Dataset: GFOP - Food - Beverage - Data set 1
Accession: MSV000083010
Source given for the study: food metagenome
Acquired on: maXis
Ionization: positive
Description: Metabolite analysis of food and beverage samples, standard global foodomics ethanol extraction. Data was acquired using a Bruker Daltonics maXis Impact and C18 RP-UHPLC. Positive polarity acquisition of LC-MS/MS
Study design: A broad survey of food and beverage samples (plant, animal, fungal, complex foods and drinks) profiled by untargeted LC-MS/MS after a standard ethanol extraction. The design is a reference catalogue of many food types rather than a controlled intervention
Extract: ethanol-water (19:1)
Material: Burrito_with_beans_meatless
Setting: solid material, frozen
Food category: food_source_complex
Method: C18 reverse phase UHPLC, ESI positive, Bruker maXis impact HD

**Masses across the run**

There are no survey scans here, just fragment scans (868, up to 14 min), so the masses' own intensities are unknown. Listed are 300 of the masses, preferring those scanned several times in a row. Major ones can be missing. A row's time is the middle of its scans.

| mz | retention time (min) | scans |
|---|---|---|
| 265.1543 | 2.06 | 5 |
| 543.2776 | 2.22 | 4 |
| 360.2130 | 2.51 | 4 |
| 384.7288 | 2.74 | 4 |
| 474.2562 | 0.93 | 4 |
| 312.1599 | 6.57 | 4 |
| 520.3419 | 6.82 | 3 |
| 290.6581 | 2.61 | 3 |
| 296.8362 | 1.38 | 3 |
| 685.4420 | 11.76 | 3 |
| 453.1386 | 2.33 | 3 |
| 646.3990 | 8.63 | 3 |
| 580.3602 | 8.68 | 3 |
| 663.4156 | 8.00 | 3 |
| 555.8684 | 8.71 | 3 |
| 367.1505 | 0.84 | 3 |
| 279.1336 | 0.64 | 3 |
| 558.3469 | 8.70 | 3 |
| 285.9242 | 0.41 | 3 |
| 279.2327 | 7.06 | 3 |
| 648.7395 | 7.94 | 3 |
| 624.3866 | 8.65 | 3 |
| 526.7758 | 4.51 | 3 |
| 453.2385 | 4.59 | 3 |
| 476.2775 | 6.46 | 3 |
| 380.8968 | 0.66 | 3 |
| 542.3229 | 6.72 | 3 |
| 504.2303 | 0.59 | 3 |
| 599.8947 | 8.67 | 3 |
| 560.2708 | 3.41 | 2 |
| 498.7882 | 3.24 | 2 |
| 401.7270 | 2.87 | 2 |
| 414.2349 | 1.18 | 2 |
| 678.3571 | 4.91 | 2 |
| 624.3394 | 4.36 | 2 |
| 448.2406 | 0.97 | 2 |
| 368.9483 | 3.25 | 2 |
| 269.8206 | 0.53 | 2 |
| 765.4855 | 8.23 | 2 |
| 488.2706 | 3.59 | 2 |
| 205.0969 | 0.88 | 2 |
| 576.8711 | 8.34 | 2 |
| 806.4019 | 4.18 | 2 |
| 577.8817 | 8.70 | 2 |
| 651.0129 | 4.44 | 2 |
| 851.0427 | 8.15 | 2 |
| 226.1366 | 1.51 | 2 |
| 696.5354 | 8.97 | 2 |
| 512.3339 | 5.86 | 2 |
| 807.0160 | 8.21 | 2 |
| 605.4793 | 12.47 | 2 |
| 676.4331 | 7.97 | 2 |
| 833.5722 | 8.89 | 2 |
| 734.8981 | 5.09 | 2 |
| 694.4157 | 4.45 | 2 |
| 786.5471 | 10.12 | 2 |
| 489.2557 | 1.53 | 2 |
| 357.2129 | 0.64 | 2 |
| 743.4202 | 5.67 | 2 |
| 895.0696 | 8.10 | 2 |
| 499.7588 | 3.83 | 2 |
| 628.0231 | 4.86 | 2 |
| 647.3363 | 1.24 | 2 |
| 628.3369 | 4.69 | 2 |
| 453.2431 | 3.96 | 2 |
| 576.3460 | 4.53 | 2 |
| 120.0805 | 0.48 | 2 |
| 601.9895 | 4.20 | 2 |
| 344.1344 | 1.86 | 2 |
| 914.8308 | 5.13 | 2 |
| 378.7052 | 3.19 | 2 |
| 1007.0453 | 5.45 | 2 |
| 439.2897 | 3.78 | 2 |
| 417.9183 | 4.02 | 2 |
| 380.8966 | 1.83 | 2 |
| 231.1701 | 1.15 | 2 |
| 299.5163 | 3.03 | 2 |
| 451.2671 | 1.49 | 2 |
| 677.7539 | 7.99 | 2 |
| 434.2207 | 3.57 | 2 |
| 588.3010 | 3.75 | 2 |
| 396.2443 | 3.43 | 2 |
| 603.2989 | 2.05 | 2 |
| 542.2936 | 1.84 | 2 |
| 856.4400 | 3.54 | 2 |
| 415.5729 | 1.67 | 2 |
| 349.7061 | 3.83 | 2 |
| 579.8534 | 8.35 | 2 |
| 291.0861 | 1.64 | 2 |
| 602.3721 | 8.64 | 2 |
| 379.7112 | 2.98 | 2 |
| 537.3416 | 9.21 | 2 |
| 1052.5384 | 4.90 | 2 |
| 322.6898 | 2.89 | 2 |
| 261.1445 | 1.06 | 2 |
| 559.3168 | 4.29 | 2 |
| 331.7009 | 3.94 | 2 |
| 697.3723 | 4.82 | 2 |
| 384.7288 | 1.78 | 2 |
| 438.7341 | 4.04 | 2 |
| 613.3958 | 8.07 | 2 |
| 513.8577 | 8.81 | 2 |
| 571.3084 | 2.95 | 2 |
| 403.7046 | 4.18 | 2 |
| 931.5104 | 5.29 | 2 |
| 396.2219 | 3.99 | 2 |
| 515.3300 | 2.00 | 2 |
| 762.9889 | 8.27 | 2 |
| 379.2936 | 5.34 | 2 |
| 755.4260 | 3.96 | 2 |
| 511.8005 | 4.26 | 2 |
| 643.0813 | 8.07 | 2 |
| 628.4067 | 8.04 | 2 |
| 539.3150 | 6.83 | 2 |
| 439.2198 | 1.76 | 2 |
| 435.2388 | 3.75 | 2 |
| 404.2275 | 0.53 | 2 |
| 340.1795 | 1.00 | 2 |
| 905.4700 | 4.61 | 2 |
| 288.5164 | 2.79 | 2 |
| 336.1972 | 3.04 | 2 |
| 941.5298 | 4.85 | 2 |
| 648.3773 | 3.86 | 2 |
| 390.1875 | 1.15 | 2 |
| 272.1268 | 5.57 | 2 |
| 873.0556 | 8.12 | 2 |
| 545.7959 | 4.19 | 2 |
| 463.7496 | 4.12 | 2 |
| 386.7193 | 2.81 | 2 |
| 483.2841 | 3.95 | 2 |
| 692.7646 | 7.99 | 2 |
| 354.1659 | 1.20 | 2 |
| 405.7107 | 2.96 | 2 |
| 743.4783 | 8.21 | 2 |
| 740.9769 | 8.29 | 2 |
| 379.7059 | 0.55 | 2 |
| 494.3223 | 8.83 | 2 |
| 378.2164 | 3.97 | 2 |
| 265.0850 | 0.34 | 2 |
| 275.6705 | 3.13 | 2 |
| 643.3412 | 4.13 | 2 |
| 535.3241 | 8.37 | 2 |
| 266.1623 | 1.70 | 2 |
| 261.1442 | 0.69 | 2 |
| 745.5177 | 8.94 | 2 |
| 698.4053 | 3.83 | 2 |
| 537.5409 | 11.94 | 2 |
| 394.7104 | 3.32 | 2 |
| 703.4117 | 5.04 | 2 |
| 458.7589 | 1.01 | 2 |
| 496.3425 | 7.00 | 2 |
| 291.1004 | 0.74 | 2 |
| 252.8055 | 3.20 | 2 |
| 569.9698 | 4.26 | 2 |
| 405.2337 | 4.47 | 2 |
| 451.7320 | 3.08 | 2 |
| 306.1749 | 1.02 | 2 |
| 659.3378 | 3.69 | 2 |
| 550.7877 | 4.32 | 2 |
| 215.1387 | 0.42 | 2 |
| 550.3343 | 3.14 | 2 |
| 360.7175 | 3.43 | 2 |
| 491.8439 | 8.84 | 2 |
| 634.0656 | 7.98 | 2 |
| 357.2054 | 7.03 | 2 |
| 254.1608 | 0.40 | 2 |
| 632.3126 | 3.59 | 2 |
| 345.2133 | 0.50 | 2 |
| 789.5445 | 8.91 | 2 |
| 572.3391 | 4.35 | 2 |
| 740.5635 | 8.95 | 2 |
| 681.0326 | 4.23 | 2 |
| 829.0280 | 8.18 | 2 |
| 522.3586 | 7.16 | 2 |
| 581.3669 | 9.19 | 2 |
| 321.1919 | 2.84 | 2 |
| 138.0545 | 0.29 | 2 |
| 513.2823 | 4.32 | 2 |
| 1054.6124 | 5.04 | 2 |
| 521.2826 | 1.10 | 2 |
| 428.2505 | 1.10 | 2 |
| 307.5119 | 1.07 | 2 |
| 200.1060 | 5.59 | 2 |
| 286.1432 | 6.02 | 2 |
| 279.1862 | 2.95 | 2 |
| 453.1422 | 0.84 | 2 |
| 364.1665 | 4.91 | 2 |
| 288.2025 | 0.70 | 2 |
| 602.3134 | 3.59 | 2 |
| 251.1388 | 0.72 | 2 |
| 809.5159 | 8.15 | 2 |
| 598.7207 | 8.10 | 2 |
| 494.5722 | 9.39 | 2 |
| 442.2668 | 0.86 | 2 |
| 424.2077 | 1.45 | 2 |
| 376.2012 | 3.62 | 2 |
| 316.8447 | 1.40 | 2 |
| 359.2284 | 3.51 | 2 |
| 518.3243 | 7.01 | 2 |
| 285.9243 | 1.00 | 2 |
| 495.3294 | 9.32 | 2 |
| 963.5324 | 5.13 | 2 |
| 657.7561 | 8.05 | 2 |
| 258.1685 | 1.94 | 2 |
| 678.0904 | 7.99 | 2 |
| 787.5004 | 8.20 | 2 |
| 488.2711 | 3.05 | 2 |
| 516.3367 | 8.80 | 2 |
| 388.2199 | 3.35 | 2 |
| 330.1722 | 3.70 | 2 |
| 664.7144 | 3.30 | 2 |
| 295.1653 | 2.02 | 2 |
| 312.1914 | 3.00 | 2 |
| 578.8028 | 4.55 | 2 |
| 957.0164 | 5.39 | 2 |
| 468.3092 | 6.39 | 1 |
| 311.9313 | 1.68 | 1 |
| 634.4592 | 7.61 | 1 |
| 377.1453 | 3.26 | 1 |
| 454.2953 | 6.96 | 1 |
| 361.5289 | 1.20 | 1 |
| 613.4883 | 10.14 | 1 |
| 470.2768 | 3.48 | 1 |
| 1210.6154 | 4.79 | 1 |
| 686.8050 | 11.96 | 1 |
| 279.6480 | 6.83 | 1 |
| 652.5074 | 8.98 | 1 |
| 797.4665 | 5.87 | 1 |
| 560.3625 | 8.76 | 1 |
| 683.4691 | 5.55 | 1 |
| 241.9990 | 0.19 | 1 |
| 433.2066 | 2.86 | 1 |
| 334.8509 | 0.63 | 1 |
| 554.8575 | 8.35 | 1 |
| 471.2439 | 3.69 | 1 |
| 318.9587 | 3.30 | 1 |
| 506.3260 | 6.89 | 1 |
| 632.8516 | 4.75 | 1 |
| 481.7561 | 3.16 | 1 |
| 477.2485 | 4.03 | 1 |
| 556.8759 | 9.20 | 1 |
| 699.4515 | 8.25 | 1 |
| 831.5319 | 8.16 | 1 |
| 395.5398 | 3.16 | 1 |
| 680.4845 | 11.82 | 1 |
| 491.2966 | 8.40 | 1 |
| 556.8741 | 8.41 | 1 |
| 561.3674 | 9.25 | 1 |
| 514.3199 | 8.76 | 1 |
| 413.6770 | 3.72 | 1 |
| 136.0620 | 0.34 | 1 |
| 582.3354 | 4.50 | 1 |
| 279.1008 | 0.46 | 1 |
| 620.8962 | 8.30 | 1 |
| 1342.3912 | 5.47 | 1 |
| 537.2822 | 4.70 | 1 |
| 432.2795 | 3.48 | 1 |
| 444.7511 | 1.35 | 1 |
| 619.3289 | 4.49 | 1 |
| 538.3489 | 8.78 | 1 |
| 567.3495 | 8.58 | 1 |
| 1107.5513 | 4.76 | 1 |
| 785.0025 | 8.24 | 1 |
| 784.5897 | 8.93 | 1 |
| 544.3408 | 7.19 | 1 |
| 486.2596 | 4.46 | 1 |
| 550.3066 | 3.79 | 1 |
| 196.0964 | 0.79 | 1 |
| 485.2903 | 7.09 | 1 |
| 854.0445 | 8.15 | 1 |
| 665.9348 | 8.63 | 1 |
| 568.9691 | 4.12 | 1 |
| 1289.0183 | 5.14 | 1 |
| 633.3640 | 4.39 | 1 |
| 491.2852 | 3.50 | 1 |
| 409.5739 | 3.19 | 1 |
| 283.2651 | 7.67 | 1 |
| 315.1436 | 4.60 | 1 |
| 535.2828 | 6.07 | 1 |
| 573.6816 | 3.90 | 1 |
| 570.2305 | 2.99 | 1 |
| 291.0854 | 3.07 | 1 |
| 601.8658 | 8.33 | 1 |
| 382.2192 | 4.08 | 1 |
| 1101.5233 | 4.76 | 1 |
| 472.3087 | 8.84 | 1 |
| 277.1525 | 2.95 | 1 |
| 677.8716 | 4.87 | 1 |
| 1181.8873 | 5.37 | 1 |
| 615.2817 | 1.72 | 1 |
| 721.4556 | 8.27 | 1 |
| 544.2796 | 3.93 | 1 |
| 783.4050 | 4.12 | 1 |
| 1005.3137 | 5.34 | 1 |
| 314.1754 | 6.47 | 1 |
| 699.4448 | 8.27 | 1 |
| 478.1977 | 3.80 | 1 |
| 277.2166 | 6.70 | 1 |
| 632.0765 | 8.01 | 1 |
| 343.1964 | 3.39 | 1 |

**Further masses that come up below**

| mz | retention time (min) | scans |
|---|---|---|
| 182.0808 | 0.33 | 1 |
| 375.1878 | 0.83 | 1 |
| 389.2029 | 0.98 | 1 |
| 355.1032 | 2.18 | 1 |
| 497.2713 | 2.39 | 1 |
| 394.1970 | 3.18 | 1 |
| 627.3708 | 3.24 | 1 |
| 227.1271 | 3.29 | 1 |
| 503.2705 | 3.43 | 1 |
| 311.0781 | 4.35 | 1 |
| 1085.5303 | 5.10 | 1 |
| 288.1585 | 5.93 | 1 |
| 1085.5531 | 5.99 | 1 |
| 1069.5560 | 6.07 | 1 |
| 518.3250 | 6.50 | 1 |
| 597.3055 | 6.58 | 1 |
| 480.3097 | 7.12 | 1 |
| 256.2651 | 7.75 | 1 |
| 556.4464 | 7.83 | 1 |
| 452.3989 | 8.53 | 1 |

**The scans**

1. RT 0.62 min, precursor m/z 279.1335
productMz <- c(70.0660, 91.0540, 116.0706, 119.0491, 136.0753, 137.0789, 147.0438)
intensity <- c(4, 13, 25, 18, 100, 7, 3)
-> Level 2: tyrosyl-proline | C14H18N2O4 | [M+H]+ | NC(Cc1ccc(O)cc1)C(=O)N1CCCC1C(=O)O.
Fragment ions: 70.0660: C4H8N+ pyrrolinium (proline/pyrrolidine immonium) | 91.0540: C7H7+ benzyl/tropylium | 116.0706: C5H10NO2+ (piece *N1CCCC1C(=O)O) | 119.0491: C8H7O+ loss of C6H12N2O3 | 136.0753: C8H10NO+ tyrosine immonium | 147.0438: C9H7O2+ loss of C5H12N2O2

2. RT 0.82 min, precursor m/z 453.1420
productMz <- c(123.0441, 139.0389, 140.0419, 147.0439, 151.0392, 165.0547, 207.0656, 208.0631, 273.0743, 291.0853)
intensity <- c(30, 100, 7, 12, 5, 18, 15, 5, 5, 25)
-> [M+H]+ of C21H24O11; a weak lead is Catechin 7-O-glucopyranoside, OCC1OC(Oc2cc(O)c3c(c2)OC(c2ccc(O)c(O)c2)C(O)C3)C(O)C(O)C1O or something close to it.
Fragment ions: 123.0441: C7H7O2+ | 139.0389: C7H7O3+ | 147.0439: C9H7O2+ | 151.0392: C8H7O3+ | 165.0547: C9H9O3+ | 207.0656: C11H11O4+ | 273.0743: C15H13O5+ loss of C6H12O6 | 291.0853: C15H15O6+ loss of C6H10O5
Possible structures for C21H24O11 [M+H]+ (probability): Catechin 7-O-glucopyranoside, OCC1OC(Oc2cc(O)c3c(c2)OC(c2ccc(O)c(O)c2)C(O)C3)C(O)C(O)C1O: 47% | Catechin-5-O-glucoside, OCC1OC(Oc2cc(O)cc3c2CC(O)C(c2ccc(O)c(O)c2)O3)C(O)C(O)C1O: 17% | Catechin 4'-O-glucopyranoside, OCC1OC(Oc2ccc(C3Oc4cc(O)cc(O)c4CC3O)cc2O)C(O)C(O)C1O: 7% | Catechin 3'-glucoside, OCC1OC(Oc2cc(C3Oc4cc(O)cc(O)c4CC3O)ccc2O)C(O)C(O)C1O: 5% | something else: 24%

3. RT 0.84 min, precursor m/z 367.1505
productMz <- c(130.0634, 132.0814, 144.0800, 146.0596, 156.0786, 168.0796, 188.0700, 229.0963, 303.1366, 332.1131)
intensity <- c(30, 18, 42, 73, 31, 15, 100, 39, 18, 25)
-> Level 3: C17H22N2O7 | [M+H]+ | 1-beta-D-Glucopyranosyl-L-tryptophan or isomer | NC(Cc1cn(C2OC(CO)C(O)C(O)C2O)c2ccccc12)C(=O)O.
Fragment ions: 130.0634: C9H8N+ | 132.0814: C9H10N+ | 144.0800: C10H10N+ | 146.0596: C9H8NO+ | 168.0796: C12H10N+ loss of C5H13NO7 | 188.0700: C11H10NO2+ loss of C6H13NO5 | 229.0963: C13H13N2O2+ loss of C4H10O5 | 303.1366: C16H19N2O4+ loss of CH2O2 + H2O | 332.1131: C17H18NO6+ loss of H2O + NH3

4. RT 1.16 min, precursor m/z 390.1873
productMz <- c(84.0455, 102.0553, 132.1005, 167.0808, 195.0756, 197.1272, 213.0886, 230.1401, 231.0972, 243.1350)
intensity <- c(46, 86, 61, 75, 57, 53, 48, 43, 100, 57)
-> [M+H]+ of C16H27N3O8; a weak lead is Glu-Glu-Ile, CCC(C)C(NC(=O)C(CCC(=O)O)NC(=O)C(N)CCC(=O)O)C(=O)O or something close to it.
Fragment ions: 84.0455: C4H6NO+ | 102.0553: C4H8NO2+ | 132.1005: C6H14NO2+ | 167.0808: C8H11N2O2+ | 195.0756: C9H11N2O3+ loss of C7H17NO5 | 197.1272: C10H17N2O2+ loss of C6H11NO6 | 230.1401: C11H20NO4+ loss of C5H8N2O4 | 231.0972: C9H15N2O5+ loss of C7H13NO3 | 243.1350: C11H19N2O4+ loss of C5H9NO4

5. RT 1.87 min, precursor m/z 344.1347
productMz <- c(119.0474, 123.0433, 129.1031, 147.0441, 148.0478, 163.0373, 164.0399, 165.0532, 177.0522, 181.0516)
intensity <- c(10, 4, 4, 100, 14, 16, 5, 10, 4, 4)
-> [M+NH4]+ of C15H18O8; a weak lead is Coumaroyl Hexoside, O=C(C=Cc1ccc(O)cc1)OC1OC(CO)C(O)C(O)C1O or something close to it. Class: Cinnamic acids and derivatives.
Fragment ions: 119.0474: C8H7O+ | 147.0441: C9H7O2+ loss of C6H15NO6 | 163.0373: C9H7O3+ loss of C6H15NO5 | 165.0532: C9H9O3+ loss of C6H13NO5

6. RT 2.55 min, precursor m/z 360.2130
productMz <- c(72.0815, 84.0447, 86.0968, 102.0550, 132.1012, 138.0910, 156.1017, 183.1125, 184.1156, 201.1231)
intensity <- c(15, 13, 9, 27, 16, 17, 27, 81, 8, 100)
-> [M+H]+ of C16H29N3O6; a weak lead is Glu-Val-Leu, CC(C)CC(NC(=O)C(NC(=O)C(N)CCC(=O)O)C(C)C)C(=O)O or something close to it.
Fragment ions: 72.0815: C4H10N+ | 84.0447: C4H6NO+ | 86.0968: C5H12N+ | 102.0550: C4H8NO2+ | 132.1012: C6H14NO2+ | 138.0910: C8H12NO+ | 156.1017: C8H14NO2+ | 183.1125: C9H15N2O2+ loss of C7H15NO4 | 201.1231: C9H17N2O3+ loss of C7H13NO3
Possible structures for C16H29N3O6 [M+H]+ (probability): Glu-Val-Leu, CC(C)CC(NC(=O)C(NC(=O)C(N)CCC(=O)O)C(C)C)C(=O)O: 32% | Glu-Val-Ile, CCC(C)C(NC(=O)C(NC(=O)C(N)CCC(=O)O)C(C)C)C(=O)O: 11% | something else: 57%

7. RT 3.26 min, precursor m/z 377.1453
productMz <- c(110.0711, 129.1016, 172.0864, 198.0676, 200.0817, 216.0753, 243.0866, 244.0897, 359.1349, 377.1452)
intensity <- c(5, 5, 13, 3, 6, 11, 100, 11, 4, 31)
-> Level 3: C17H20N4O6 | [M+H]+ | Riboflavin or isomer | Cc1cc2nc3c(O)nc(=O)nc-3n(CC(O)C(O)C(O)CO)c2cc1C.
Fragment ions: 172.0864: C10H10N3+ | 200.0817: C11H10N3O+ loss of C6H11NO5 | 359.1349: C17H19N4O5+ loss of H2O | 377.1452: C17H21N4O6+ precursor

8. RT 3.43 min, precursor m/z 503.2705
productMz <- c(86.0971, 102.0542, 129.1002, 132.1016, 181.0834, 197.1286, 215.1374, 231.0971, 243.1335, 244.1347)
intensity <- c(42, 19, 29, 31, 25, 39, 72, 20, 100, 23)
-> [M+H]+ of C22H38N4O9; a weak lead is CC(C)CC(N)C(=O)NC(CCC(=O)O)C(=O)NC(CCC(=O)O)C(=O)NC(CC(C)C)C(=O)O or something close to it. Class: Polypeptides.
Fragment ions: 86.0971: C5H12N+ | 102.0542: C4H8NO2+ | 129.1002: C6H13N2O+ | 132.1016: C6H14NO2+ | 197.1286: C10H17N2O2+ | 215.1374: C10H19N2O3+ | 231.0971: C9H15N2O5+ | 243.1335: C11H19N2O4+
Possible structures for C22H38N4O9 [M+H]+ (probability): CC(C)CC(N)C(=O)NC(CCC(=O)O)C(=O)NC(CCC(=O)O)C(=O)NC(CC(C)C)C(=O)O: 34% | something else: 66%

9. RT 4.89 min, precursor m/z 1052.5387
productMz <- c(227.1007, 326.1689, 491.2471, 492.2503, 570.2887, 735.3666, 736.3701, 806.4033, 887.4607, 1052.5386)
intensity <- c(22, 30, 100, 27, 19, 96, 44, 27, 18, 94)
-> [M+H]+ of C55H73N9O12; a weak lead is CC(NC(=O)C(NC(=O)C(N)Cc1ccccc1)C(C)C)C(=O)N1CCCC1C(=O)NC(Cc1ccccc1)C(=O)N1CCCC1C(=O)NC(CCC(=O)O)C(=O)NC(C(=O)NC(Cc1ccccc1)C(=O)O)C(C)C or something close to it.

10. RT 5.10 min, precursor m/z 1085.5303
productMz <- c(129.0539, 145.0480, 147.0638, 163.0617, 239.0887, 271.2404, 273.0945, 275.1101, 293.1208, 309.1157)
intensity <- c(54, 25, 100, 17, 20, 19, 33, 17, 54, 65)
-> Level 3: C50H84O25 | [M+H]+ | Capsianoside ii or isomer | C=CC(C)(CCC=C(C)CCC=C(C)CCC=C(C)COC1OC(C)C(O)C(OC2OC(COC3OC(C)C(O)C(O)C3O)C(O)C(O)C2O)C1O)OC1OC(CO)C(O)C(O)C1OC1OC(CO)C(O)C(O)C1O.
Fragment ions: 129.0539: C6H9O3+ | 145.0480: C6H9O4+ | 147.0638: C6H11O4+ | 163.0617: C6H11O5+ | 239.0887: C12H15O5+ | 271.2404: C20H31+ | 273.0945: C12H17O7+ | 275.1101: C12H19O7+ | 293.1208: C12H21O8+ | 309.1157: C12H21O9+

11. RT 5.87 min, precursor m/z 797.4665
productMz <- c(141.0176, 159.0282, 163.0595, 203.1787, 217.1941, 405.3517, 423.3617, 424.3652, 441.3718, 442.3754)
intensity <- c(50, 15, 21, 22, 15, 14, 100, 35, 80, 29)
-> [M+H]+ of C42H68O14; a weak lead is Soyasaponin III, CC1(C)CC(O)C2(C)CCC3(C)C(=CCC4C5(C)CCC(OC6OC(C(=O)O)C(O)C(O)C6OC6OC(CO)C(O)C(O)C6O)C(C)(CO)C5CCC43C)C2C1 or something close to it.
Fragment ions: 141.0176: C6H5O4+ | 159.0282: C6H7O5+ | 163.0595: C6H11O5+ | 203.1787: C15H23+ | 217.1941: C16H25+ | 405.3517: C30H45+ | 423.3617: C30H47O+ | 441.3718: C30H49O2+

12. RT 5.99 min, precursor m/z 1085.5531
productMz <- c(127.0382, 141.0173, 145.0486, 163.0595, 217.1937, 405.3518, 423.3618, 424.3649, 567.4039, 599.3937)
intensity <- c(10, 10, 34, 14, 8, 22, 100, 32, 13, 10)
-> Likely CC1=C(O)C(=O)CC(OC2CC(C)(C)CC3C4=CCC5C6(C)CCC(OC7OC(C(=O)O)C(O)C(O)C7OC7OC(CO)C(O)C(O)C7OC7OC(CO)C(O)C(O)C7O)C(C)(CO)C6CCC5(C)C4(C)CCC23C)O1 or a close isomer (C54H84O22, [M+H]+).
Fragment ions: 127.0382: C6H7O3+ | 141.0173: C6H5O4+ | 145.0486: C6H9O4+ | 163.0595: C6H11O5+ | 217.1937: C16H25+ | 423.3618: C30H47O+

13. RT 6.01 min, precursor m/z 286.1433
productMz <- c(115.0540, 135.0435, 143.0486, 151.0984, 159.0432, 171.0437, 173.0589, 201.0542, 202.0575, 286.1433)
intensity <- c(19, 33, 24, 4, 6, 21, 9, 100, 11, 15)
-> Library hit: Piperine; C17H19NO3; [M+H]+; O=C(C=CC=Cc1ccc2c(c1)OCO2)N1CCCCC1.
Fragment ions: 115.0540: C9H7+ loss of C8H13NO3 | 135.0435: C8H7O2+ loss of C9H13NO | 143.0486: C10H7O+ loss of C7H13NO2 | 159.0432: C10H7O2+ loss of C7H13NO | 171.0437: C11H7O2+ loss of C6H13NO | 173.0589: C11H9O2+ (piece *C=CC=Cc1ccc2c(c1)OCO2) | 201.0542: C12H9O3+ (piece *C(=O)C=CC=Cc1ccc2c(c1)OCO2) | 286.1433: C17H20NO3+ precursor

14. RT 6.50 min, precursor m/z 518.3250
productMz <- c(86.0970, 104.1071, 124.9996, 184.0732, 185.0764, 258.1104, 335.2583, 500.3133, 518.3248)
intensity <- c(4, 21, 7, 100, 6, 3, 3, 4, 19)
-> [M+H]+ of LPC 18:3, C26H48NO7P (rule-based lipid annotation).
Fragment ions: 104.1071: C5H14NO+ | 124.9996: C2H6O4P+ | 500.3133: C26H47NO6P+ loss of H2O | 518.3248: C26H49NO7P+ precursor

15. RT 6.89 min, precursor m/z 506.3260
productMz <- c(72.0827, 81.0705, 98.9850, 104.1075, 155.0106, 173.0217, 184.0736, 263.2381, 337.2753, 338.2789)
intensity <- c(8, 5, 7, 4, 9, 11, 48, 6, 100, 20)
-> LPC 17:2, C25H48NO7P, [M+H]+; lysophosphatidylcholine by its class-specific fragments.
Fragment ions: 81.0705: C6H9+ | 98.9850: H4O4P+ | 104.1075: C5H14NO+ | 263.2381: C18H31O+ | 337.2753: C21H37O3+ loss of C4H12NO4P

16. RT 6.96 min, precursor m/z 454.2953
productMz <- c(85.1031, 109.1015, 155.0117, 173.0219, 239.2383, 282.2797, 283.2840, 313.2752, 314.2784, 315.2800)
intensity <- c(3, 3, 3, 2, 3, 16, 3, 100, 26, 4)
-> C21H44NO7P, [M+H]+: LPE 16:0 or an isomer (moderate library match).
Fragment ions: 109.1015: C8H13+ | 239.2383: C16H31O+ | 282.2797: C18H36NO+ loss of C3H9O6P | 313.2752: C19H37O3+ loss of C2H8NO4P

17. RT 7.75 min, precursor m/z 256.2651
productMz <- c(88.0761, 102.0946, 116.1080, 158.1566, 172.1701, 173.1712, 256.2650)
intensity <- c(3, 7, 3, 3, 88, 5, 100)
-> Tentatively N-hexyldecanamide, CCCCCCCCCC(=O)NCCCCCC (C16H33NO, [M+H]+). A better scan would help confirm this.
Fragment ions: 172.1701: C10H22NO+ loss of C6H12 | 256.2650: C16H34NO+ precursor
Possible structures for C16H33NO [M+H]+ (probability): N-hexyldecanamide, CCCCCCCCCC(=O)NCCCCCC: 56% | something else: 44%

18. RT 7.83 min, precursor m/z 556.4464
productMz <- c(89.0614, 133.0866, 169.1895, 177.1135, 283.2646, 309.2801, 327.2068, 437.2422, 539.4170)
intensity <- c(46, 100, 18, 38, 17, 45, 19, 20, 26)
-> [M+NH4]+ of C28H58O9; a weak lead is Octaethylene glycol monododecyl ether, CCCCCCCCCCCCOCCOCCOCCOCCOCCOCCOCCOCCO or something close to it. Class: Organooxygen compounds.
Fragment ions: 89.0614: C4H9O2+ | 133.0866: C6H13O3+ | 177.1135: C8H17O4+ | 283.2646: C18H35O2+ | 539.4170: C28H59O9+ loss of NH3

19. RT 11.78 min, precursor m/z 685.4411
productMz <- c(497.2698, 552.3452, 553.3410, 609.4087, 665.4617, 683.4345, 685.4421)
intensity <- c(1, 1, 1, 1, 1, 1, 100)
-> Tentatively Tris(2,4-di-tert-butylphenyl)phosphate, CC(C)(C)c1ccc(OP(=O)(Oc2ccc(C(C)(C)C)cc2C(C)(C)C)Oc2ccc(C(C)(C)C)cc2C(C)(C)C)c(C(C)(C)C)c1 (C42H63O4P, [M+Na]+). This ion alone may not settle the call.

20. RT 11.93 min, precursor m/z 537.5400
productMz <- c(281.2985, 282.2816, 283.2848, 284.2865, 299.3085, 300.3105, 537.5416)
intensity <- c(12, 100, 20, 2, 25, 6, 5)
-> [M+H]+ of C34H68N2O2; a weak lead is N-[2-(hexadecanoylamino)ethyl]hexadecanamide, CCCCCCCCCCCCCCCC(=O)NCCNC(=O)CCCCCCCCCCCCCCC or something close to it.
Fragment ions: 282.2816: C18H36NO+ | 299.3085: C18H39N2O+

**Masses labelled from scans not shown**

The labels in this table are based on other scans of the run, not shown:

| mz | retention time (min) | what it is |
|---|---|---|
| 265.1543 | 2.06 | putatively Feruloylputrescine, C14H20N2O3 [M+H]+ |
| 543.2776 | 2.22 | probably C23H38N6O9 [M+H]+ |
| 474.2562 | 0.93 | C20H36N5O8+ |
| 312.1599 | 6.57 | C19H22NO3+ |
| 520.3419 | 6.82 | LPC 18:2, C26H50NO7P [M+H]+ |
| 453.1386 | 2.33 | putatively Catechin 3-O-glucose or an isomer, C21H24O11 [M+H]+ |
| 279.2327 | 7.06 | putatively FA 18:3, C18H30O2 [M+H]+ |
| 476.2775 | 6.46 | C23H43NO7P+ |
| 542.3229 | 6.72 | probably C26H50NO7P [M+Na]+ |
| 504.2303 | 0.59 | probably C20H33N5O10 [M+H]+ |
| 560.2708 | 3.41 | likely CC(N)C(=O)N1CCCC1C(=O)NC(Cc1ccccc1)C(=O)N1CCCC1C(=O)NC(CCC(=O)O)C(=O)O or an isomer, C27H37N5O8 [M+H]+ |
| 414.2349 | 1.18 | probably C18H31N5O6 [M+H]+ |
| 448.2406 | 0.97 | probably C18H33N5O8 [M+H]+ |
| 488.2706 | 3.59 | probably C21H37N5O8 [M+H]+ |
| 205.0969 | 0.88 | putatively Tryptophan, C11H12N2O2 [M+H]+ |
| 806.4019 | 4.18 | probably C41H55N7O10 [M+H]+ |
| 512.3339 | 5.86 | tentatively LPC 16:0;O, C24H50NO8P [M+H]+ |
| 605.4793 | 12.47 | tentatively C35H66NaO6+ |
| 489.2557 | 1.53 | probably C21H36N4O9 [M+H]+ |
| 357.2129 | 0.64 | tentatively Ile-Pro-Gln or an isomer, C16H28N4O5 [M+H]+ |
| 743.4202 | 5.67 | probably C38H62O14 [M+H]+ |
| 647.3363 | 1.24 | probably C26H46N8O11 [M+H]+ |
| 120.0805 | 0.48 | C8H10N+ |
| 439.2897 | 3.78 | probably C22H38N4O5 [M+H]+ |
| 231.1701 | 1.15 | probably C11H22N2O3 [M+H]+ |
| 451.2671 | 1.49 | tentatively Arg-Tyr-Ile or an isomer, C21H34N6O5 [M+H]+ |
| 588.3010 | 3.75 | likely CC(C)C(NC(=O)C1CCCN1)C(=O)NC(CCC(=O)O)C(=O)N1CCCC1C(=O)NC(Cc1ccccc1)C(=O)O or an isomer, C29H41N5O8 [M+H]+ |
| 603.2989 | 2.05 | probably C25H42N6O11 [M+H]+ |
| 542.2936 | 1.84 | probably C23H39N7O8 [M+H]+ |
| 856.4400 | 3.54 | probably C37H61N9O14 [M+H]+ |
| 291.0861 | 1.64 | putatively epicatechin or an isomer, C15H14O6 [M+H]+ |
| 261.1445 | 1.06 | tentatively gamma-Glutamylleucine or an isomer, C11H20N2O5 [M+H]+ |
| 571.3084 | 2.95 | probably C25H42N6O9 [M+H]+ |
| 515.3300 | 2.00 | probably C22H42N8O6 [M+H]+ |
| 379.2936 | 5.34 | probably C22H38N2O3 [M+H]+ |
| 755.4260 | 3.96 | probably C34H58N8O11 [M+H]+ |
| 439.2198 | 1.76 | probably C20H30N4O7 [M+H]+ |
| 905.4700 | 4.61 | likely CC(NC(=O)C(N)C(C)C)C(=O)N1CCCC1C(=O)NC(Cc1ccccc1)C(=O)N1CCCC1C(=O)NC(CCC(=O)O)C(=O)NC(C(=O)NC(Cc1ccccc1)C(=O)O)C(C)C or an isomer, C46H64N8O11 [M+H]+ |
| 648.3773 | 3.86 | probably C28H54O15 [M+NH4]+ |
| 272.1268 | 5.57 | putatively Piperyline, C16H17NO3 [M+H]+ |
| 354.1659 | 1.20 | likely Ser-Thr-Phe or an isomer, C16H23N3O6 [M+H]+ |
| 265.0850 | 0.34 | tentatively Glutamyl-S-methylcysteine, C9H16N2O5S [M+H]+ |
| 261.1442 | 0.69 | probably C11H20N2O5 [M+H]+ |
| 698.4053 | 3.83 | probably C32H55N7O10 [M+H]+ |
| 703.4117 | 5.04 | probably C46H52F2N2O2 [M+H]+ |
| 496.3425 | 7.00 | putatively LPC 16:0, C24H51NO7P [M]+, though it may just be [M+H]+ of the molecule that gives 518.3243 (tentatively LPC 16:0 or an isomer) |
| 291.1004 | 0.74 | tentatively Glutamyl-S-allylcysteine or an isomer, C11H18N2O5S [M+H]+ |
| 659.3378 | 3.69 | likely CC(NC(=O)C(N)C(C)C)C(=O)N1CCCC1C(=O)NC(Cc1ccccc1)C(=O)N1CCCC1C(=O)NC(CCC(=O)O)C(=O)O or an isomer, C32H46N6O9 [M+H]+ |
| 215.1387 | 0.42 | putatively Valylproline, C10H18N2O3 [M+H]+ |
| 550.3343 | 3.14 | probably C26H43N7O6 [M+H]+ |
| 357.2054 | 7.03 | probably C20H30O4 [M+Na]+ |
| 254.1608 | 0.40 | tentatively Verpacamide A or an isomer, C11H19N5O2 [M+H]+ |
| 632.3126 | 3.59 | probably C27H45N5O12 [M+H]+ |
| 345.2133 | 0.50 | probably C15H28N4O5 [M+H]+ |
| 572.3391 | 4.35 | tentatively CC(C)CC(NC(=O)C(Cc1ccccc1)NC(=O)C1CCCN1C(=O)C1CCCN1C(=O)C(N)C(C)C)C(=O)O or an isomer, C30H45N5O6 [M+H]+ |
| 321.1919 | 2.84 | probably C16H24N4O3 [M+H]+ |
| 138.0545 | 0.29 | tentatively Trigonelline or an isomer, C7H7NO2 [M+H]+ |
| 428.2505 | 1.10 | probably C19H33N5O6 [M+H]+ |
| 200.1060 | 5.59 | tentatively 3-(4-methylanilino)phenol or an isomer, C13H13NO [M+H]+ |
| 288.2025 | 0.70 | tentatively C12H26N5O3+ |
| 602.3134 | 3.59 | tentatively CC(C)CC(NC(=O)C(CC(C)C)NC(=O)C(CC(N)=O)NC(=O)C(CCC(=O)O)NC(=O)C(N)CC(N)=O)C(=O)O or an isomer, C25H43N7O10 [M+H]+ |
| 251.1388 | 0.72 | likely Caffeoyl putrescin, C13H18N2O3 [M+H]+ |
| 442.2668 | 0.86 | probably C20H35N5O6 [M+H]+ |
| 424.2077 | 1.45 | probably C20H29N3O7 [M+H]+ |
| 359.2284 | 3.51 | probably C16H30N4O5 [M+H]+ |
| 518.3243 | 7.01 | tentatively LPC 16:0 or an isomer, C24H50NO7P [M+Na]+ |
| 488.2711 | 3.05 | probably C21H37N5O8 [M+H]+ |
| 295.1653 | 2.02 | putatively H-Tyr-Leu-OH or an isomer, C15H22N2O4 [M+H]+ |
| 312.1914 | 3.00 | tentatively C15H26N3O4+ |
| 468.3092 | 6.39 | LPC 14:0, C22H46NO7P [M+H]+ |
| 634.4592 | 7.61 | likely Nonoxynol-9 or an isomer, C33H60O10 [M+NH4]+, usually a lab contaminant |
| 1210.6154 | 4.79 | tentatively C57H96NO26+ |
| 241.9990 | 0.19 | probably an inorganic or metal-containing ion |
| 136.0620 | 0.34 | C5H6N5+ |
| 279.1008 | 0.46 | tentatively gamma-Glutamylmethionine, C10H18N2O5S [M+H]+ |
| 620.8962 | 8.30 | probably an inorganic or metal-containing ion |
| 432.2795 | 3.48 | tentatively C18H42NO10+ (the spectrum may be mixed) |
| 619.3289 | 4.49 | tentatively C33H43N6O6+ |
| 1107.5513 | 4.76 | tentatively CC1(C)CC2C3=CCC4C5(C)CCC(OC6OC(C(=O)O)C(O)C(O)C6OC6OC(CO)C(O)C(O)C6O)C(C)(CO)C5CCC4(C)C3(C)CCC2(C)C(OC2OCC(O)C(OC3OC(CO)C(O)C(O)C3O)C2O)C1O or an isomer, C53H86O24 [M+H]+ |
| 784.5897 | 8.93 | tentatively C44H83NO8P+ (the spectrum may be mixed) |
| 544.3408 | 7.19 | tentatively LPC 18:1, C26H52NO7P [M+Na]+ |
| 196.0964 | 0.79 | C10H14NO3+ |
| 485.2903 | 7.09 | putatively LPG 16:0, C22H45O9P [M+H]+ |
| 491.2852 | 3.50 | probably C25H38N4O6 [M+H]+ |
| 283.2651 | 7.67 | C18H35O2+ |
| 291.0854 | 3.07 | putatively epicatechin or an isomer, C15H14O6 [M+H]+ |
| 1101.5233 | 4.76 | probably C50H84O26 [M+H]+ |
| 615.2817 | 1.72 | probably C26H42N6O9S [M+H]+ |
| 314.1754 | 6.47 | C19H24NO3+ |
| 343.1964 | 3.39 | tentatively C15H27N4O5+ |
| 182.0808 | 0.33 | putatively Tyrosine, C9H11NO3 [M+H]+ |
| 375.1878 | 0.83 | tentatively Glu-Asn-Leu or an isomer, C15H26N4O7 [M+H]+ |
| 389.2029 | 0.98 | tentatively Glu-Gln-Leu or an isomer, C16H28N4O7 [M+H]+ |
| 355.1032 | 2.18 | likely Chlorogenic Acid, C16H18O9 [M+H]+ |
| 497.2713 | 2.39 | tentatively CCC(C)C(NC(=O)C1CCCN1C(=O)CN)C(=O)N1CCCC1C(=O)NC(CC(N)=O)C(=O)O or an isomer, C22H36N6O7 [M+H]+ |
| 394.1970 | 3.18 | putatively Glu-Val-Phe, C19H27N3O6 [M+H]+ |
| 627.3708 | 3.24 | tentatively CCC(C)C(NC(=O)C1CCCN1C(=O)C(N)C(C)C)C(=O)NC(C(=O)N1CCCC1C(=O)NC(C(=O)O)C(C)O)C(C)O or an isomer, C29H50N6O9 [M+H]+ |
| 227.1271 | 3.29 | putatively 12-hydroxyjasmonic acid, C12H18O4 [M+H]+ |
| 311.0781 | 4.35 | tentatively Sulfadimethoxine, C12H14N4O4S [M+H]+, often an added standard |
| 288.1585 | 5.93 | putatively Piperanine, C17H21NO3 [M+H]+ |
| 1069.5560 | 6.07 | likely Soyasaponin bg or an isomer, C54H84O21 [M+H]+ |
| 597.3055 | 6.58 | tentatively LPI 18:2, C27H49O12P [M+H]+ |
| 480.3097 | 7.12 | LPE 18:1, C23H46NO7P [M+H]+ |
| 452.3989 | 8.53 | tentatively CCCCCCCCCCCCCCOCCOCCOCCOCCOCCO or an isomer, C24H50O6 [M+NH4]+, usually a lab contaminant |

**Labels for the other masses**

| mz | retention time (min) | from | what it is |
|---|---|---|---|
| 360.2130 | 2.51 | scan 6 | tentatively Glu-Val-Leu or an isomer, C16H29N3O6 [M+H]+ |
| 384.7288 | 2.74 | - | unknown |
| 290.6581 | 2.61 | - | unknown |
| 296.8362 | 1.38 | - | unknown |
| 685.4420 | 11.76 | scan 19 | tentatively Tris(2,4-di-tert-butylphenyl)phosphate, C42H63O4P [M+Na]+, usually a lab contaminant |
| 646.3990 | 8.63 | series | probably an ethoxylated polymer, in a series 44.026 Da apart in neutral mass |
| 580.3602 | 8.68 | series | probably an ethoxylated polymer, in a series 44.026 Da apart in neutral mass |
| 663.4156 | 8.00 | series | probably an ethoxylated polymer, in a series 44.026 Da apart in neutral mass |
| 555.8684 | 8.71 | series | probably an ethoxylated polymer, in a series 44.026 Da apart in neutral mass |
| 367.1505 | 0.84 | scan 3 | tentatively 1-beta-D-Glucopyranosyl-L-tryptophan or an isomer, C17H22N2O7 [M+H]+ |
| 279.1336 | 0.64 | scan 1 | putatively tyrosyl-proline, C14H18N2O4 [M+H]+ |
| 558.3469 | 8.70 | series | probably an ethoxylated polymer, in a series 44.026 Da apart in neutral mass |
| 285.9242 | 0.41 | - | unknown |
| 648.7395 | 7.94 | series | probably an ethoxylated polymer, in a series 44.026 Da apart in neutral mass |
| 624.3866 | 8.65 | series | probably an ethoxylated polymer, in a series 44.026 Da apart in neutral mass |
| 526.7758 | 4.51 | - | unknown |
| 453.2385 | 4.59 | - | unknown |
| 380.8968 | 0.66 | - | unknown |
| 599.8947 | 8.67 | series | probably an ethoxylated polymer, in a series 44.026 Da apart in neutral mass |
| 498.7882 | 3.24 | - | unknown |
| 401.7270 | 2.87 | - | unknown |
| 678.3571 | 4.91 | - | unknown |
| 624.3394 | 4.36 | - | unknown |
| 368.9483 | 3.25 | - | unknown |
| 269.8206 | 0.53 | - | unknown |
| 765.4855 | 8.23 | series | probably an ethoxylated polymer, in a series 44.026 Da apart in neutral mass |
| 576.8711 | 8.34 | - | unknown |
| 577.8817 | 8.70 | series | probably an ethoxylated polymer, in a series 44.026 Da apart in neutral mass |
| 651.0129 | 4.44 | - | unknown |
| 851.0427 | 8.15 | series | probably an ethoxylated polymer, in a series 44.026 Da apart in neutral mass |
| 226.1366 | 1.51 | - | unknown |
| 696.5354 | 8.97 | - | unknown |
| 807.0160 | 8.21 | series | probably an ethoxylated polymer, in a series 44.026 Da apart in neutral mass |
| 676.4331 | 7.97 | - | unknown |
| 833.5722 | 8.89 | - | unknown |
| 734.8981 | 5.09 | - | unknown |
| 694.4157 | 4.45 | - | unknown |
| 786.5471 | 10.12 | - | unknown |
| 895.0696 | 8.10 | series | probably an ethoxylated polymer, in a series 44.026 Da apart in neutral mass |
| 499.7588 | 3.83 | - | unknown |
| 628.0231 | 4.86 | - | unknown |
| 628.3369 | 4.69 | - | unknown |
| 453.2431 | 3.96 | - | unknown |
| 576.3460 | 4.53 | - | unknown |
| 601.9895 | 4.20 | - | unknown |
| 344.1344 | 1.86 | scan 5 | tentatively Coumaroyl Hexoside or an isomer, C15H18O8 [M+NH4]+ |
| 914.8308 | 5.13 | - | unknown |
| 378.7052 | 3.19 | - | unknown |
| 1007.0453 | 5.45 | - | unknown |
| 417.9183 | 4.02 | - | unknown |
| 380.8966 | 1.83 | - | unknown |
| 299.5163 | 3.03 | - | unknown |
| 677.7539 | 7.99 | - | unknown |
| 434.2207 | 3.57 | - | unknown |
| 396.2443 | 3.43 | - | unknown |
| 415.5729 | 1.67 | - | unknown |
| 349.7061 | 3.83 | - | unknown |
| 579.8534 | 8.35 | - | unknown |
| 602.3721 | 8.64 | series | probably an ethoxylated polymer, in a series 44.026 Da apart in neutral mass |
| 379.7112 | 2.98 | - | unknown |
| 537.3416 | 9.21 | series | probably an ethoxylated polymer, in a series 44.026 Da apart in neutral mass |
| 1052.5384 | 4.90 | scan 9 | tentatively CC(NC(=O)C(NC(=O)C(N)Cc1ccccc1)C(C)C)C(=O)N1CCCC1C(=O)NC(Cc1ccccc1)C(=O)N1CCCC1C(=O)NC(CCC(=O)O)C(=O)NC(C(=O)NC(Cc1ccccc1)C(=O)O)C(C)C or an isomer, C55H73N9O12 [M+H]+ |
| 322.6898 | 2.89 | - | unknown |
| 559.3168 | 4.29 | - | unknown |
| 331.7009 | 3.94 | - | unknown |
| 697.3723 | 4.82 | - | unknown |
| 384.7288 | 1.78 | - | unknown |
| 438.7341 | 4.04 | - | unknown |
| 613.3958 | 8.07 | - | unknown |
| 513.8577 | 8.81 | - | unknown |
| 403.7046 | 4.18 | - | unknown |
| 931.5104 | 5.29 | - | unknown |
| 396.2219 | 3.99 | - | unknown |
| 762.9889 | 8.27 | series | probably an ethoxylated polymer, in a series 44.026 Da apart in neutral mass |
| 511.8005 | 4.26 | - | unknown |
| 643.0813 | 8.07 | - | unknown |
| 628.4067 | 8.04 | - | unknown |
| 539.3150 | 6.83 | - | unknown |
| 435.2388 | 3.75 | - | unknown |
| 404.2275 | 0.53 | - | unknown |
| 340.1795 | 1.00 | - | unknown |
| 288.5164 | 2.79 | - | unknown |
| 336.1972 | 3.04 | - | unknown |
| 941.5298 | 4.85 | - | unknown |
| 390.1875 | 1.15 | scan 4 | tentatively Glu-Glu-Ile or an isomer, C16H27N3O8 [M+H]+ |
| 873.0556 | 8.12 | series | probably an ethoxylated polymer, in a series 44.026 Da apart in neutral mass |
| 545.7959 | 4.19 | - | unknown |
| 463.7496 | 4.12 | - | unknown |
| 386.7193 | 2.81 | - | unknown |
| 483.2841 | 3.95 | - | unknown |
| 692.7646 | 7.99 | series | probably an ethoxylated polymer, in a series 44.026 Da apart in neutral mass |
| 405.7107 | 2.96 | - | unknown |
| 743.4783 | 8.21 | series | probably an ethoxylated polymer, in a series 44.026 Da apart in neutral mass |
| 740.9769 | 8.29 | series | probably an ethoxylated polymer, in a series 44.026 Da apart in neutral mass |
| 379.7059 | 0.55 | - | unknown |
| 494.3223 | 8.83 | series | probably an ethoxylated polymer, in a series 44.026 Da apart in neutral mass |
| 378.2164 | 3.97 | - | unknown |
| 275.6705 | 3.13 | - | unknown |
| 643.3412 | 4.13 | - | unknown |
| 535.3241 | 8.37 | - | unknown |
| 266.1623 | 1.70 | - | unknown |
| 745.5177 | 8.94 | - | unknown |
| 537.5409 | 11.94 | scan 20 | tentatively N-[2-(hexadecanoylamino)ethyl]hexadecanamide or an isomer, C34H68N2O2 [M+H]+, usually a lab contaminant |
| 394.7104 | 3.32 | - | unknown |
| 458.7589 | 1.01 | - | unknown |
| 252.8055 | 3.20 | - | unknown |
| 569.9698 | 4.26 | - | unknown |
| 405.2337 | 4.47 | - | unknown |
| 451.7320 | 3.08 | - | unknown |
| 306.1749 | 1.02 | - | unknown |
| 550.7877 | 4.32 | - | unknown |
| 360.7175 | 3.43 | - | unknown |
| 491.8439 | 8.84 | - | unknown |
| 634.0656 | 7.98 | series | probably an ethoxylated polymer, in a series 44.026 Da apart in neutral mass |
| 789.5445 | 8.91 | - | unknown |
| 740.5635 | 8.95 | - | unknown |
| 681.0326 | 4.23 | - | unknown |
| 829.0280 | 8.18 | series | probably an ethoxylated polymer, in a series 44.026 Da apart in neutral mass |
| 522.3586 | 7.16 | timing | probably [M+H]+ of the molecule that gives 544.3408 (tentatively LPC 18:1) |
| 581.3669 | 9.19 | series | probably an ethoxylated polymer, in a series 44.026 Da apart in neutral mass |
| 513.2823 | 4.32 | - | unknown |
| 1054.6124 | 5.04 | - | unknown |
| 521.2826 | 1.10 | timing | probably [2M+H]+ of the molecule that gives 261.1445 (tentatively gamma-Glutamylleucine or an isomer) |
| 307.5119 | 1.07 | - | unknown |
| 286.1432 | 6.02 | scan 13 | putatively Piperine, C17H19NO3 [M+H]+ |
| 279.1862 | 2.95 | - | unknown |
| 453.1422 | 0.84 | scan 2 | tentatively Catechin 7-O-glucopyranoside or an isomer, C21H24O11 [M+H]+ |
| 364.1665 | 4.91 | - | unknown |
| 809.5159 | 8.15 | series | probably an ethoxylated polymer, in a series 44.026 Da apart in neutral mass |
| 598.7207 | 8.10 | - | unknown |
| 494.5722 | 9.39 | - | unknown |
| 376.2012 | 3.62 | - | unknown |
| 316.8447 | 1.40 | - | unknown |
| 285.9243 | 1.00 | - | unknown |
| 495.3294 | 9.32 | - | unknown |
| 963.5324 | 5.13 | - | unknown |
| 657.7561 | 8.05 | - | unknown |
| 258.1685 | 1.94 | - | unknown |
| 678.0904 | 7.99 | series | probably an ethoxylated polymer, in a series 44.026 Da apart in neutral mass |
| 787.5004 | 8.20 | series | probably an ethoxylated polymer, in a series 44.026 Da apart in neutral mass |
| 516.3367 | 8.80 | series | probably an ethoxylated polymer, in a series 44.026 Da apart in neutral mass |
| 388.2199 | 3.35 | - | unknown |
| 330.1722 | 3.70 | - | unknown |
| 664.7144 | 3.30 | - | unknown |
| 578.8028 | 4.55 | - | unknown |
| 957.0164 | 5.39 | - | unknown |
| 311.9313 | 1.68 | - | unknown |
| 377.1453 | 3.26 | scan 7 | tentatively Riboflavin or an isomer, C17H20N4O6 [M+H]+ |
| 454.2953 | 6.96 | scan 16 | tentatively LPE 16:0 or an isomer, C21H44NO7P [M+H]+ |
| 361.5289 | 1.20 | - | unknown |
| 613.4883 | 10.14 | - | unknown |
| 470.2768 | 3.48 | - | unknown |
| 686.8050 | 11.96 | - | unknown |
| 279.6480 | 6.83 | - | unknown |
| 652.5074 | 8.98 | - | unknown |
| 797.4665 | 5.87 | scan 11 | tentatively Soyasaponin III or an isomer, C42H68O14 [M+H]+ |
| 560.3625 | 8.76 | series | probably an ethoxylated polymer, in a series 44.026 Da apart in neutral mass |
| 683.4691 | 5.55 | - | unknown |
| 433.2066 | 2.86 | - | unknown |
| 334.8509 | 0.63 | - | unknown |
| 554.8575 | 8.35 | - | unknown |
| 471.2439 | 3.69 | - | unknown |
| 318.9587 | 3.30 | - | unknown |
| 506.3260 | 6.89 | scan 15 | LPC 17:2, C25H48NO7P [M+H]+ |
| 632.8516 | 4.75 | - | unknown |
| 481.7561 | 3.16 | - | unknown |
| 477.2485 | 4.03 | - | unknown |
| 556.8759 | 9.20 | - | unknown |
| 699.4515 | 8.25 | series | probably an ethoxylated polymer, in a series 44.026 Da apart in neutral mass |
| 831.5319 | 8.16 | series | probably an ethoxylated polymer, in a series 44.026 Da apart in neutral mass |
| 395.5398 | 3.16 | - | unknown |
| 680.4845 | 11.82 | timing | probably [M+NH4]+ of the molecule that gives 685.4420 (tentatively Tris(2,4-di-tert-butylphenyl)phosphate), usually a lab contaminant |
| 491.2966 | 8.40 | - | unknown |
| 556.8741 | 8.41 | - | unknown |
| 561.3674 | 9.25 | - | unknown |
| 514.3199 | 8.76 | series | probably an ethoxylated polymer, in a series 44.026 Da apart in neutral mass |
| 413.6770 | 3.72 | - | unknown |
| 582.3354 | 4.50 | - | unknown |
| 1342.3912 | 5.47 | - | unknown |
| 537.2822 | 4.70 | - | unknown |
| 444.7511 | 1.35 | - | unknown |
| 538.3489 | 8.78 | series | probably an ethoxylated polymer, in a series 44.026 Da apart in neutral mass |
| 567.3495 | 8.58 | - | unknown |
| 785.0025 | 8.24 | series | probably an ethoxylated polymer, in a series 44.026 Da apart in neutral mass |
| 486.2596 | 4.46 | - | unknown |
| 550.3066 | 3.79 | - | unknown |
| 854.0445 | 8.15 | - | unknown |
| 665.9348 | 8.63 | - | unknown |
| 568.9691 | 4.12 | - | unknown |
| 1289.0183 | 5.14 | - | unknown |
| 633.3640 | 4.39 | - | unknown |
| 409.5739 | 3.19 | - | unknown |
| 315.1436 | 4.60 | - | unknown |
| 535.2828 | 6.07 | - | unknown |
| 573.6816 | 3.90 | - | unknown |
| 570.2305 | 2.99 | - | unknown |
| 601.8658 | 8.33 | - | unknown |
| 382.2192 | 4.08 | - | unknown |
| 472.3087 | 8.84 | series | probably an ethoxylated polymer, in a series 44.026 Da apart in neutral mass |
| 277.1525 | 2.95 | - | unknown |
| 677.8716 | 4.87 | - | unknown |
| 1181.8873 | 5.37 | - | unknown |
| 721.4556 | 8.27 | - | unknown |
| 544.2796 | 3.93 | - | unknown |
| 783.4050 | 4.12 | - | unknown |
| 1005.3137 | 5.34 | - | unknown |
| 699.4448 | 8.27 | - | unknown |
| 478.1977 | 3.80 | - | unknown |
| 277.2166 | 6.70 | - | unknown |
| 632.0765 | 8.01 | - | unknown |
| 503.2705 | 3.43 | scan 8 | tentatively CC(C)CC(N)C(=O)NC(CCC(=O)O)C(=O)NC(CCC(=O)O)C(=O)NC(CC(C)C)C(=O)O or an isomer, C22H38N4O9 [M+H]+ |
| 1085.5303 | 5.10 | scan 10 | tentatively Capsianoside ii or an isomer, C50H84O25 [M+H]+ |
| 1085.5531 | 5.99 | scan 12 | likely CC1=C(O)C(=O)CC(OC2CC(C)(C)CC3C4=CCC5C6(C)CCC(OC7OC(C(=O)O)C(O)C(O)C7OC7OC(CO)C(O)C(O)C7OC7OC(CO)C(O)C(O)C7O)C(C)(CO)C6CCC5(C)C4(C)CCC23C)O1 or an isomer, C54H84O22 [M+H]+ |
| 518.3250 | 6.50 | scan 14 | LPC 18:3, C26H48NO7P [M+H]+ |
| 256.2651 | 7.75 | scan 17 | tentatively N-hexyldecanamide, C16H33NO [M+H]+ |
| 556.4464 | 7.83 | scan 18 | tentatively Octaethylene glycol monododecyl ether or an isomer, C28H58O9 [M+NH4]+, usually a lab contaminant |

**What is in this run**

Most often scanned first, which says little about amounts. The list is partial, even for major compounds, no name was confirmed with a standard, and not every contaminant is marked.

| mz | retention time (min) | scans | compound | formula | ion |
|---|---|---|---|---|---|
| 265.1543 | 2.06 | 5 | putatively Feruloylputrescine | C14H20N2O3 | [M+H]+ |
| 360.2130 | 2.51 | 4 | tentatively Glu-Val-Leu or an isomer | C16H29N3O6 | [M+H]+ |
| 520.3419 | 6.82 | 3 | LPC 18:2 | C26H50NO7P | [M+H]+ |
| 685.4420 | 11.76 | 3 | tentatively Tris(2,4-di-tert-butylphenyl)phosphate, usually a lab contaminant | C42H63O4P | [M+Na]+ |
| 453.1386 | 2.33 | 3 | putatively Catechin 3-O-glucose or an isomer | C21H24O11 | [M+H]+ |
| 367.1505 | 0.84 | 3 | tentatively 1-beta-D-Glucopyranosyl-L-tryptophan or an isomer | C17H22N2O7 | [M+H]+ |
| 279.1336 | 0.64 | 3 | putatively tyrosyl-proline | C14H18N2O4 | [M+H]+ |
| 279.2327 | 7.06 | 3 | putatively FA 18:3 | C18H30O2 | [M+H]+ |
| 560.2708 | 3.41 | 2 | likely CC(N)C(=O)N1CCCC1C(=O)NC(Cc1ccccc1)C(=O)N1CCCC1C(=O)NC(CCC(=O)O)C(=O)O or an isomer | C27H37N5O8 | [M+H]+ |
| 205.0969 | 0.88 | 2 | putatively Tryptophan | C11H12N2O2 | [M+H]+ |
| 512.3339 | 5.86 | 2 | tentatively LPC 16:0;O | C24H50NO8P | [M+H]+ |
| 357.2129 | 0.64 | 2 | tentatively Ile-Pro-Gln or an isomer | C16H28N4O5 | [M+H]+ |
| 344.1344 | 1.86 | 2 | tentatively Coumaroyl Hexoside or an isomer | C15H18O8 | [M+NH4]+ |
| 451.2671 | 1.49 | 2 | tentatively Arg-Tyr-Ile or an isomer | C21H34N6O5 | [M+H]+ |
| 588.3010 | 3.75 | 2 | likely CC(C)C(NC(=O)C1CCCN1)C(=O)NC(CCC(=O)O)C(=O)N1CCCC1C(=O)NC(Cc1ccccc1)C(=O)O or an isomer | C29H41N5O8 | [M+H]+ |
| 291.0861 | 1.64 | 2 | putatively epicatechin or an isomer | C15H14O6 | [M+H]+ |
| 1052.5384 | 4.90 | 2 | tentatively CC(NC(=O)C(NC(=O)C(N)Cc1ccccc1)C(C)C)C(=O)N1CCCC1C(=O)NC(Cc1ccccc1)C(=O)N1CCCC1C(=O)NC(CCC(=O)O)C(=O)NC(C(=O)NC(Cc1ccccc1)C(=O)O)C(C)C or an isomer | C55H73N9O12 | [M+H]+ |
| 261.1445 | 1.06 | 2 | tentatively gamma-Glutamylleucine or an isomer | C11H20N2O5 | [M+H]+ |
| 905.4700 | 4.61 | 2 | likely CC(NC(=O)C(N)C(C)C)C(=O)N1CCCC1C(=O)NC(Cc1ccccc1)C(=O)N1CCCC1C(=O)NC(CCC(=O)O)C(=O)NC(C(=O)NC(Cc1ccccc1)C(=O)O)C(C)C or an isomer | C46H64N8O11 | [M+H]+ |
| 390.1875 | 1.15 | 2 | tentatively Glu-Glu-Ile or an isomer | C16H27N3O8 | [M+H]+ |
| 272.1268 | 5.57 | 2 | putatively Piperyline | C16H17NO3 | [M+H]+ |
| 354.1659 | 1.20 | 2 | likely Ser-Thr-Phe or an isomer | C16H23N3O6 | [M+H]+ |
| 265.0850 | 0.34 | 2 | tentatively Glutamyl-S-methylcysteine | C9H16N2O5S | [M+H]+ |
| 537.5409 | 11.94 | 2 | tentatively N-[2-(hexadecanoylamino)ethyl]hexadecanamide or an isomer, usually a lab contaminant | C34H68N2O2 | [M+H]+ |
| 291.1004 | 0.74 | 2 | tentatively Glutamyl-S-allylcysteine or an isomer | C11H18N2O5S | [M+H]+ |
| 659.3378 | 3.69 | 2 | likely CC(NC(=O)C(N)C(C)C)C(=O)N1CCCC1C(=O)NC(Cc1ccccc1)C(=O)N1CCCC1C(=O)NC(CCC(=O)O)C(=O)O or an isomer | C32H46N6O9 | [M+H]+ |
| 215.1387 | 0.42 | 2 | putatively Valylproline | C10H18N2O3 | [M+H]+ |
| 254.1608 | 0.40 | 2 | tentatively Verpacamide A or an isomer | C11H19N5O2 | [M+H]+ |
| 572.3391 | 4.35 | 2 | tentatively CC(C)CC(NC(=O)C(Cc1ccccc1)NC(=O)C1CCCN1C(=O)C1CCCN1C(=O)C(N)C(C)C)C(=O)O or an isomer | C30H45N5O6 | [M+H]+ |
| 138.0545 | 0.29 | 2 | tentatively Trigonelline or an isomer | C7H7NO2 | [M+H]+ |
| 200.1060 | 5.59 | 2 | tentatively 3-(4-methylanilino)phenol or an isomer | C13H13NO | [M+H]+ |
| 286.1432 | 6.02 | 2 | putatively Piperine | C17H19NO3 | [M+H]+ |
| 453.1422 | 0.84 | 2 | tentatively Catechin 7-O-glucopyranoside or an isomer | C21H24O11 | [M+H]+ |
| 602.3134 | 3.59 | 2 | tentatively CC(C)CC(NC(=O)C(CC(C)C)NC(=O)C(CC(N)=O)NC(=O)C(CCC(=O)O)NC(=O)C(N)CC(N)=O)C(=O)O or an isomer | C25H43N7O10 | [M+H]+ |
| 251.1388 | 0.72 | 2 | likely Caffeoyl putrescin | C13H18N2O3 | [M+H]+ |
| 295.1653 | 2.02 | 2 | putatively H-Tyr-Leu-OH or an isomer | C15H22N2O4 | [M+H]+ |
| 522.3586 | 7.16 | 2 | tentatively LPC 18:1 | C26H52NO7P | probably [M+H]+ |
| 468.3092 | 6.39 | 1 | LPC 14:0 | C22H46NO7P | [M+H]+ |
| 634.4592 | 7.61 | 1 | likely Nonoxynol-9 or an isomer, usually a lab contaminant | C33H60O10 | [M+NH4]+ |
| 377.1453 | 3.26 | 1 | tentatively Riboflavin or an isomer | C17H20N4O6 | [M+H]+ |
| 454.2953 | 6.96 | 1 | tentatively LPE 16:0 or an isomer | C21H44NO7P | [M+H]+ |
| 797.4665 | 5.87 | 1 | tentatively Soyasaponin III or an isomer | C42H68O14 | [M+H]+ |
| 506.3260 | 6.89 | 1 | LPC 17:2 | C25H48NO7P | [M+H]+ |
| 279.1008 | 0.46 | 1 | tentatively gamma-Glutamylmethionine | C10H18N2O5S | [M+H]+ |
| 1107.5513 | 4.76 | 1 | tentatively CC1(C)CC2C3=CCC4C5(C)CCC(OC6OC(C(=O)O)C(O)C(O)C6OC6OC(CO)C(O)C(O)C6O)C(C)(CO)C5CCC4(C)C3(C)CCC2(C)C(OC2OCC(O)C(OC3OC(CO)C(O)C(O)C3O)C2O)C1O or an isomer | C53H86O24 | [M+H]+ |
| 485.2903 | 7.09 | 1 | putatively LPG 16:0 | C22H45O9P | [M+H]+ |
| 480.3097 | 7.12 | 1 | LPE 18:1 | C23H46NO7P | [M+H]+ |
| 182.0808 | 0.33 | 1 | putatively Tyrosine | C9H11NO3 | [M+H]+ |
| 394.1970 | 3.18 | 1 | putatively Glu-Val-Phe | C19H27N3O6 | [M+H]+ |
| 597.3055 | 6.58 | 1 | tentatively LPI 18:2 | C27H49O12P | [M+H]+ |
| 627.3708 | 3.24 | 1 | tentatively CCC(C)C(NC(=O)C1CCCN1C(=O)C(N)C(C)C)C(=O)NC(C(=O)N1CCCC1C(=O)NC(C(=O)O)C(C)O)C(C)O or an isomer | C29H50N6O9 | [M+H]+ |
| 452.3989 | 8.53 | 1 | tentatively CCCCCCCCCCCCCCOCCOCCOCCOCCOCCO or an isomer, usually a lab contaminant | C24H50O6 | [M+NH4]+ |
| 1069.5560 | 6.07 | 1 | likely Soyasaponin bg or an isomer | C54H84O21 | [M+H]+ |
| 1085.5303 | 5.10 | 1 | tentatively Capsianoside ii or an isomer | C50H84O25 | [M+H]+ |
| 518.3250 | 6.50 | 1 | LPC 18:3 | C26H48NO7P | [M+H]+ |
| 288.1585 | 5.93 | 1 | putatively Piperanine | C17H21NO3 | [M+H]+ |
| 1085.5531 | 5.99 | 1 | likely CC1=C(O)C(=O)CC(OC2CC(C)(C)CC3C4=CCC5C6(C)CCC(OC7OC(C(=O)O)C(O)C(O)C7OC7OC(CO)C(O)C(O)C7OC7OC(CO)C(O)C(O)C7O)C(C)(CO)C6CCC5(C)C4(C)CCC23C)O1 or an isomer | C54H84O22 | [M+H]+ |
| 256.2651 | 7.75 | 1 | tentatively N-hexyldecanamide | C16H33NO | [M+H]+ |
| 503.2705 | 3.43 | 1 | tentatively CC(C)CC(N)C(=O)NC(CCC(=O)O)C(=O)NC(CCC(=O)O)C(=O)NC(CC(C)C)C(=O)O or an isomer | C22H38N4O9 | [M+H]+ |
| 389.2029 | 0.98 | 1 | tentatively Glu-Gln-Leu or an isomer | C16H28N4O7 | [M+H]+ |
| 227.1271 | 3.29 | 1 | putatively 12-hydroxyjasmonic acid | C12H18O4 | [M+H]+ |
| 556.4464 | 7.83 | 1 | tentatively Octaethylene glycol monododecyl ether or an isomer, usually a lab contaminant | C28H58O9 | [M+NH4]+ |
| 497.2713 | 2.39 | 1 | tentatively CCC(C)C(NC(=O)C1CCCN1C(=O)CN)C(=O)N1CCCC1C(=O)NC(CC(N)=O)C(=O)O or an isomer | C22H36N6O7 | [M+H]+ |
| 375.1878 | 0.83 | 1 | tentatively Glu-Asn-Leu or an isomer | C15H26N4O7 | [M+H]+ |
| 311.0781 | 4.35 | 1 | tentatively Sulfadimethoxine, often an added standard | C12H14N4O4S | [M+H]+ |
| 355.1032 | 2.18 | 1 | likely Chlorogenic Acid | C16H18O9 | [M+H]+ |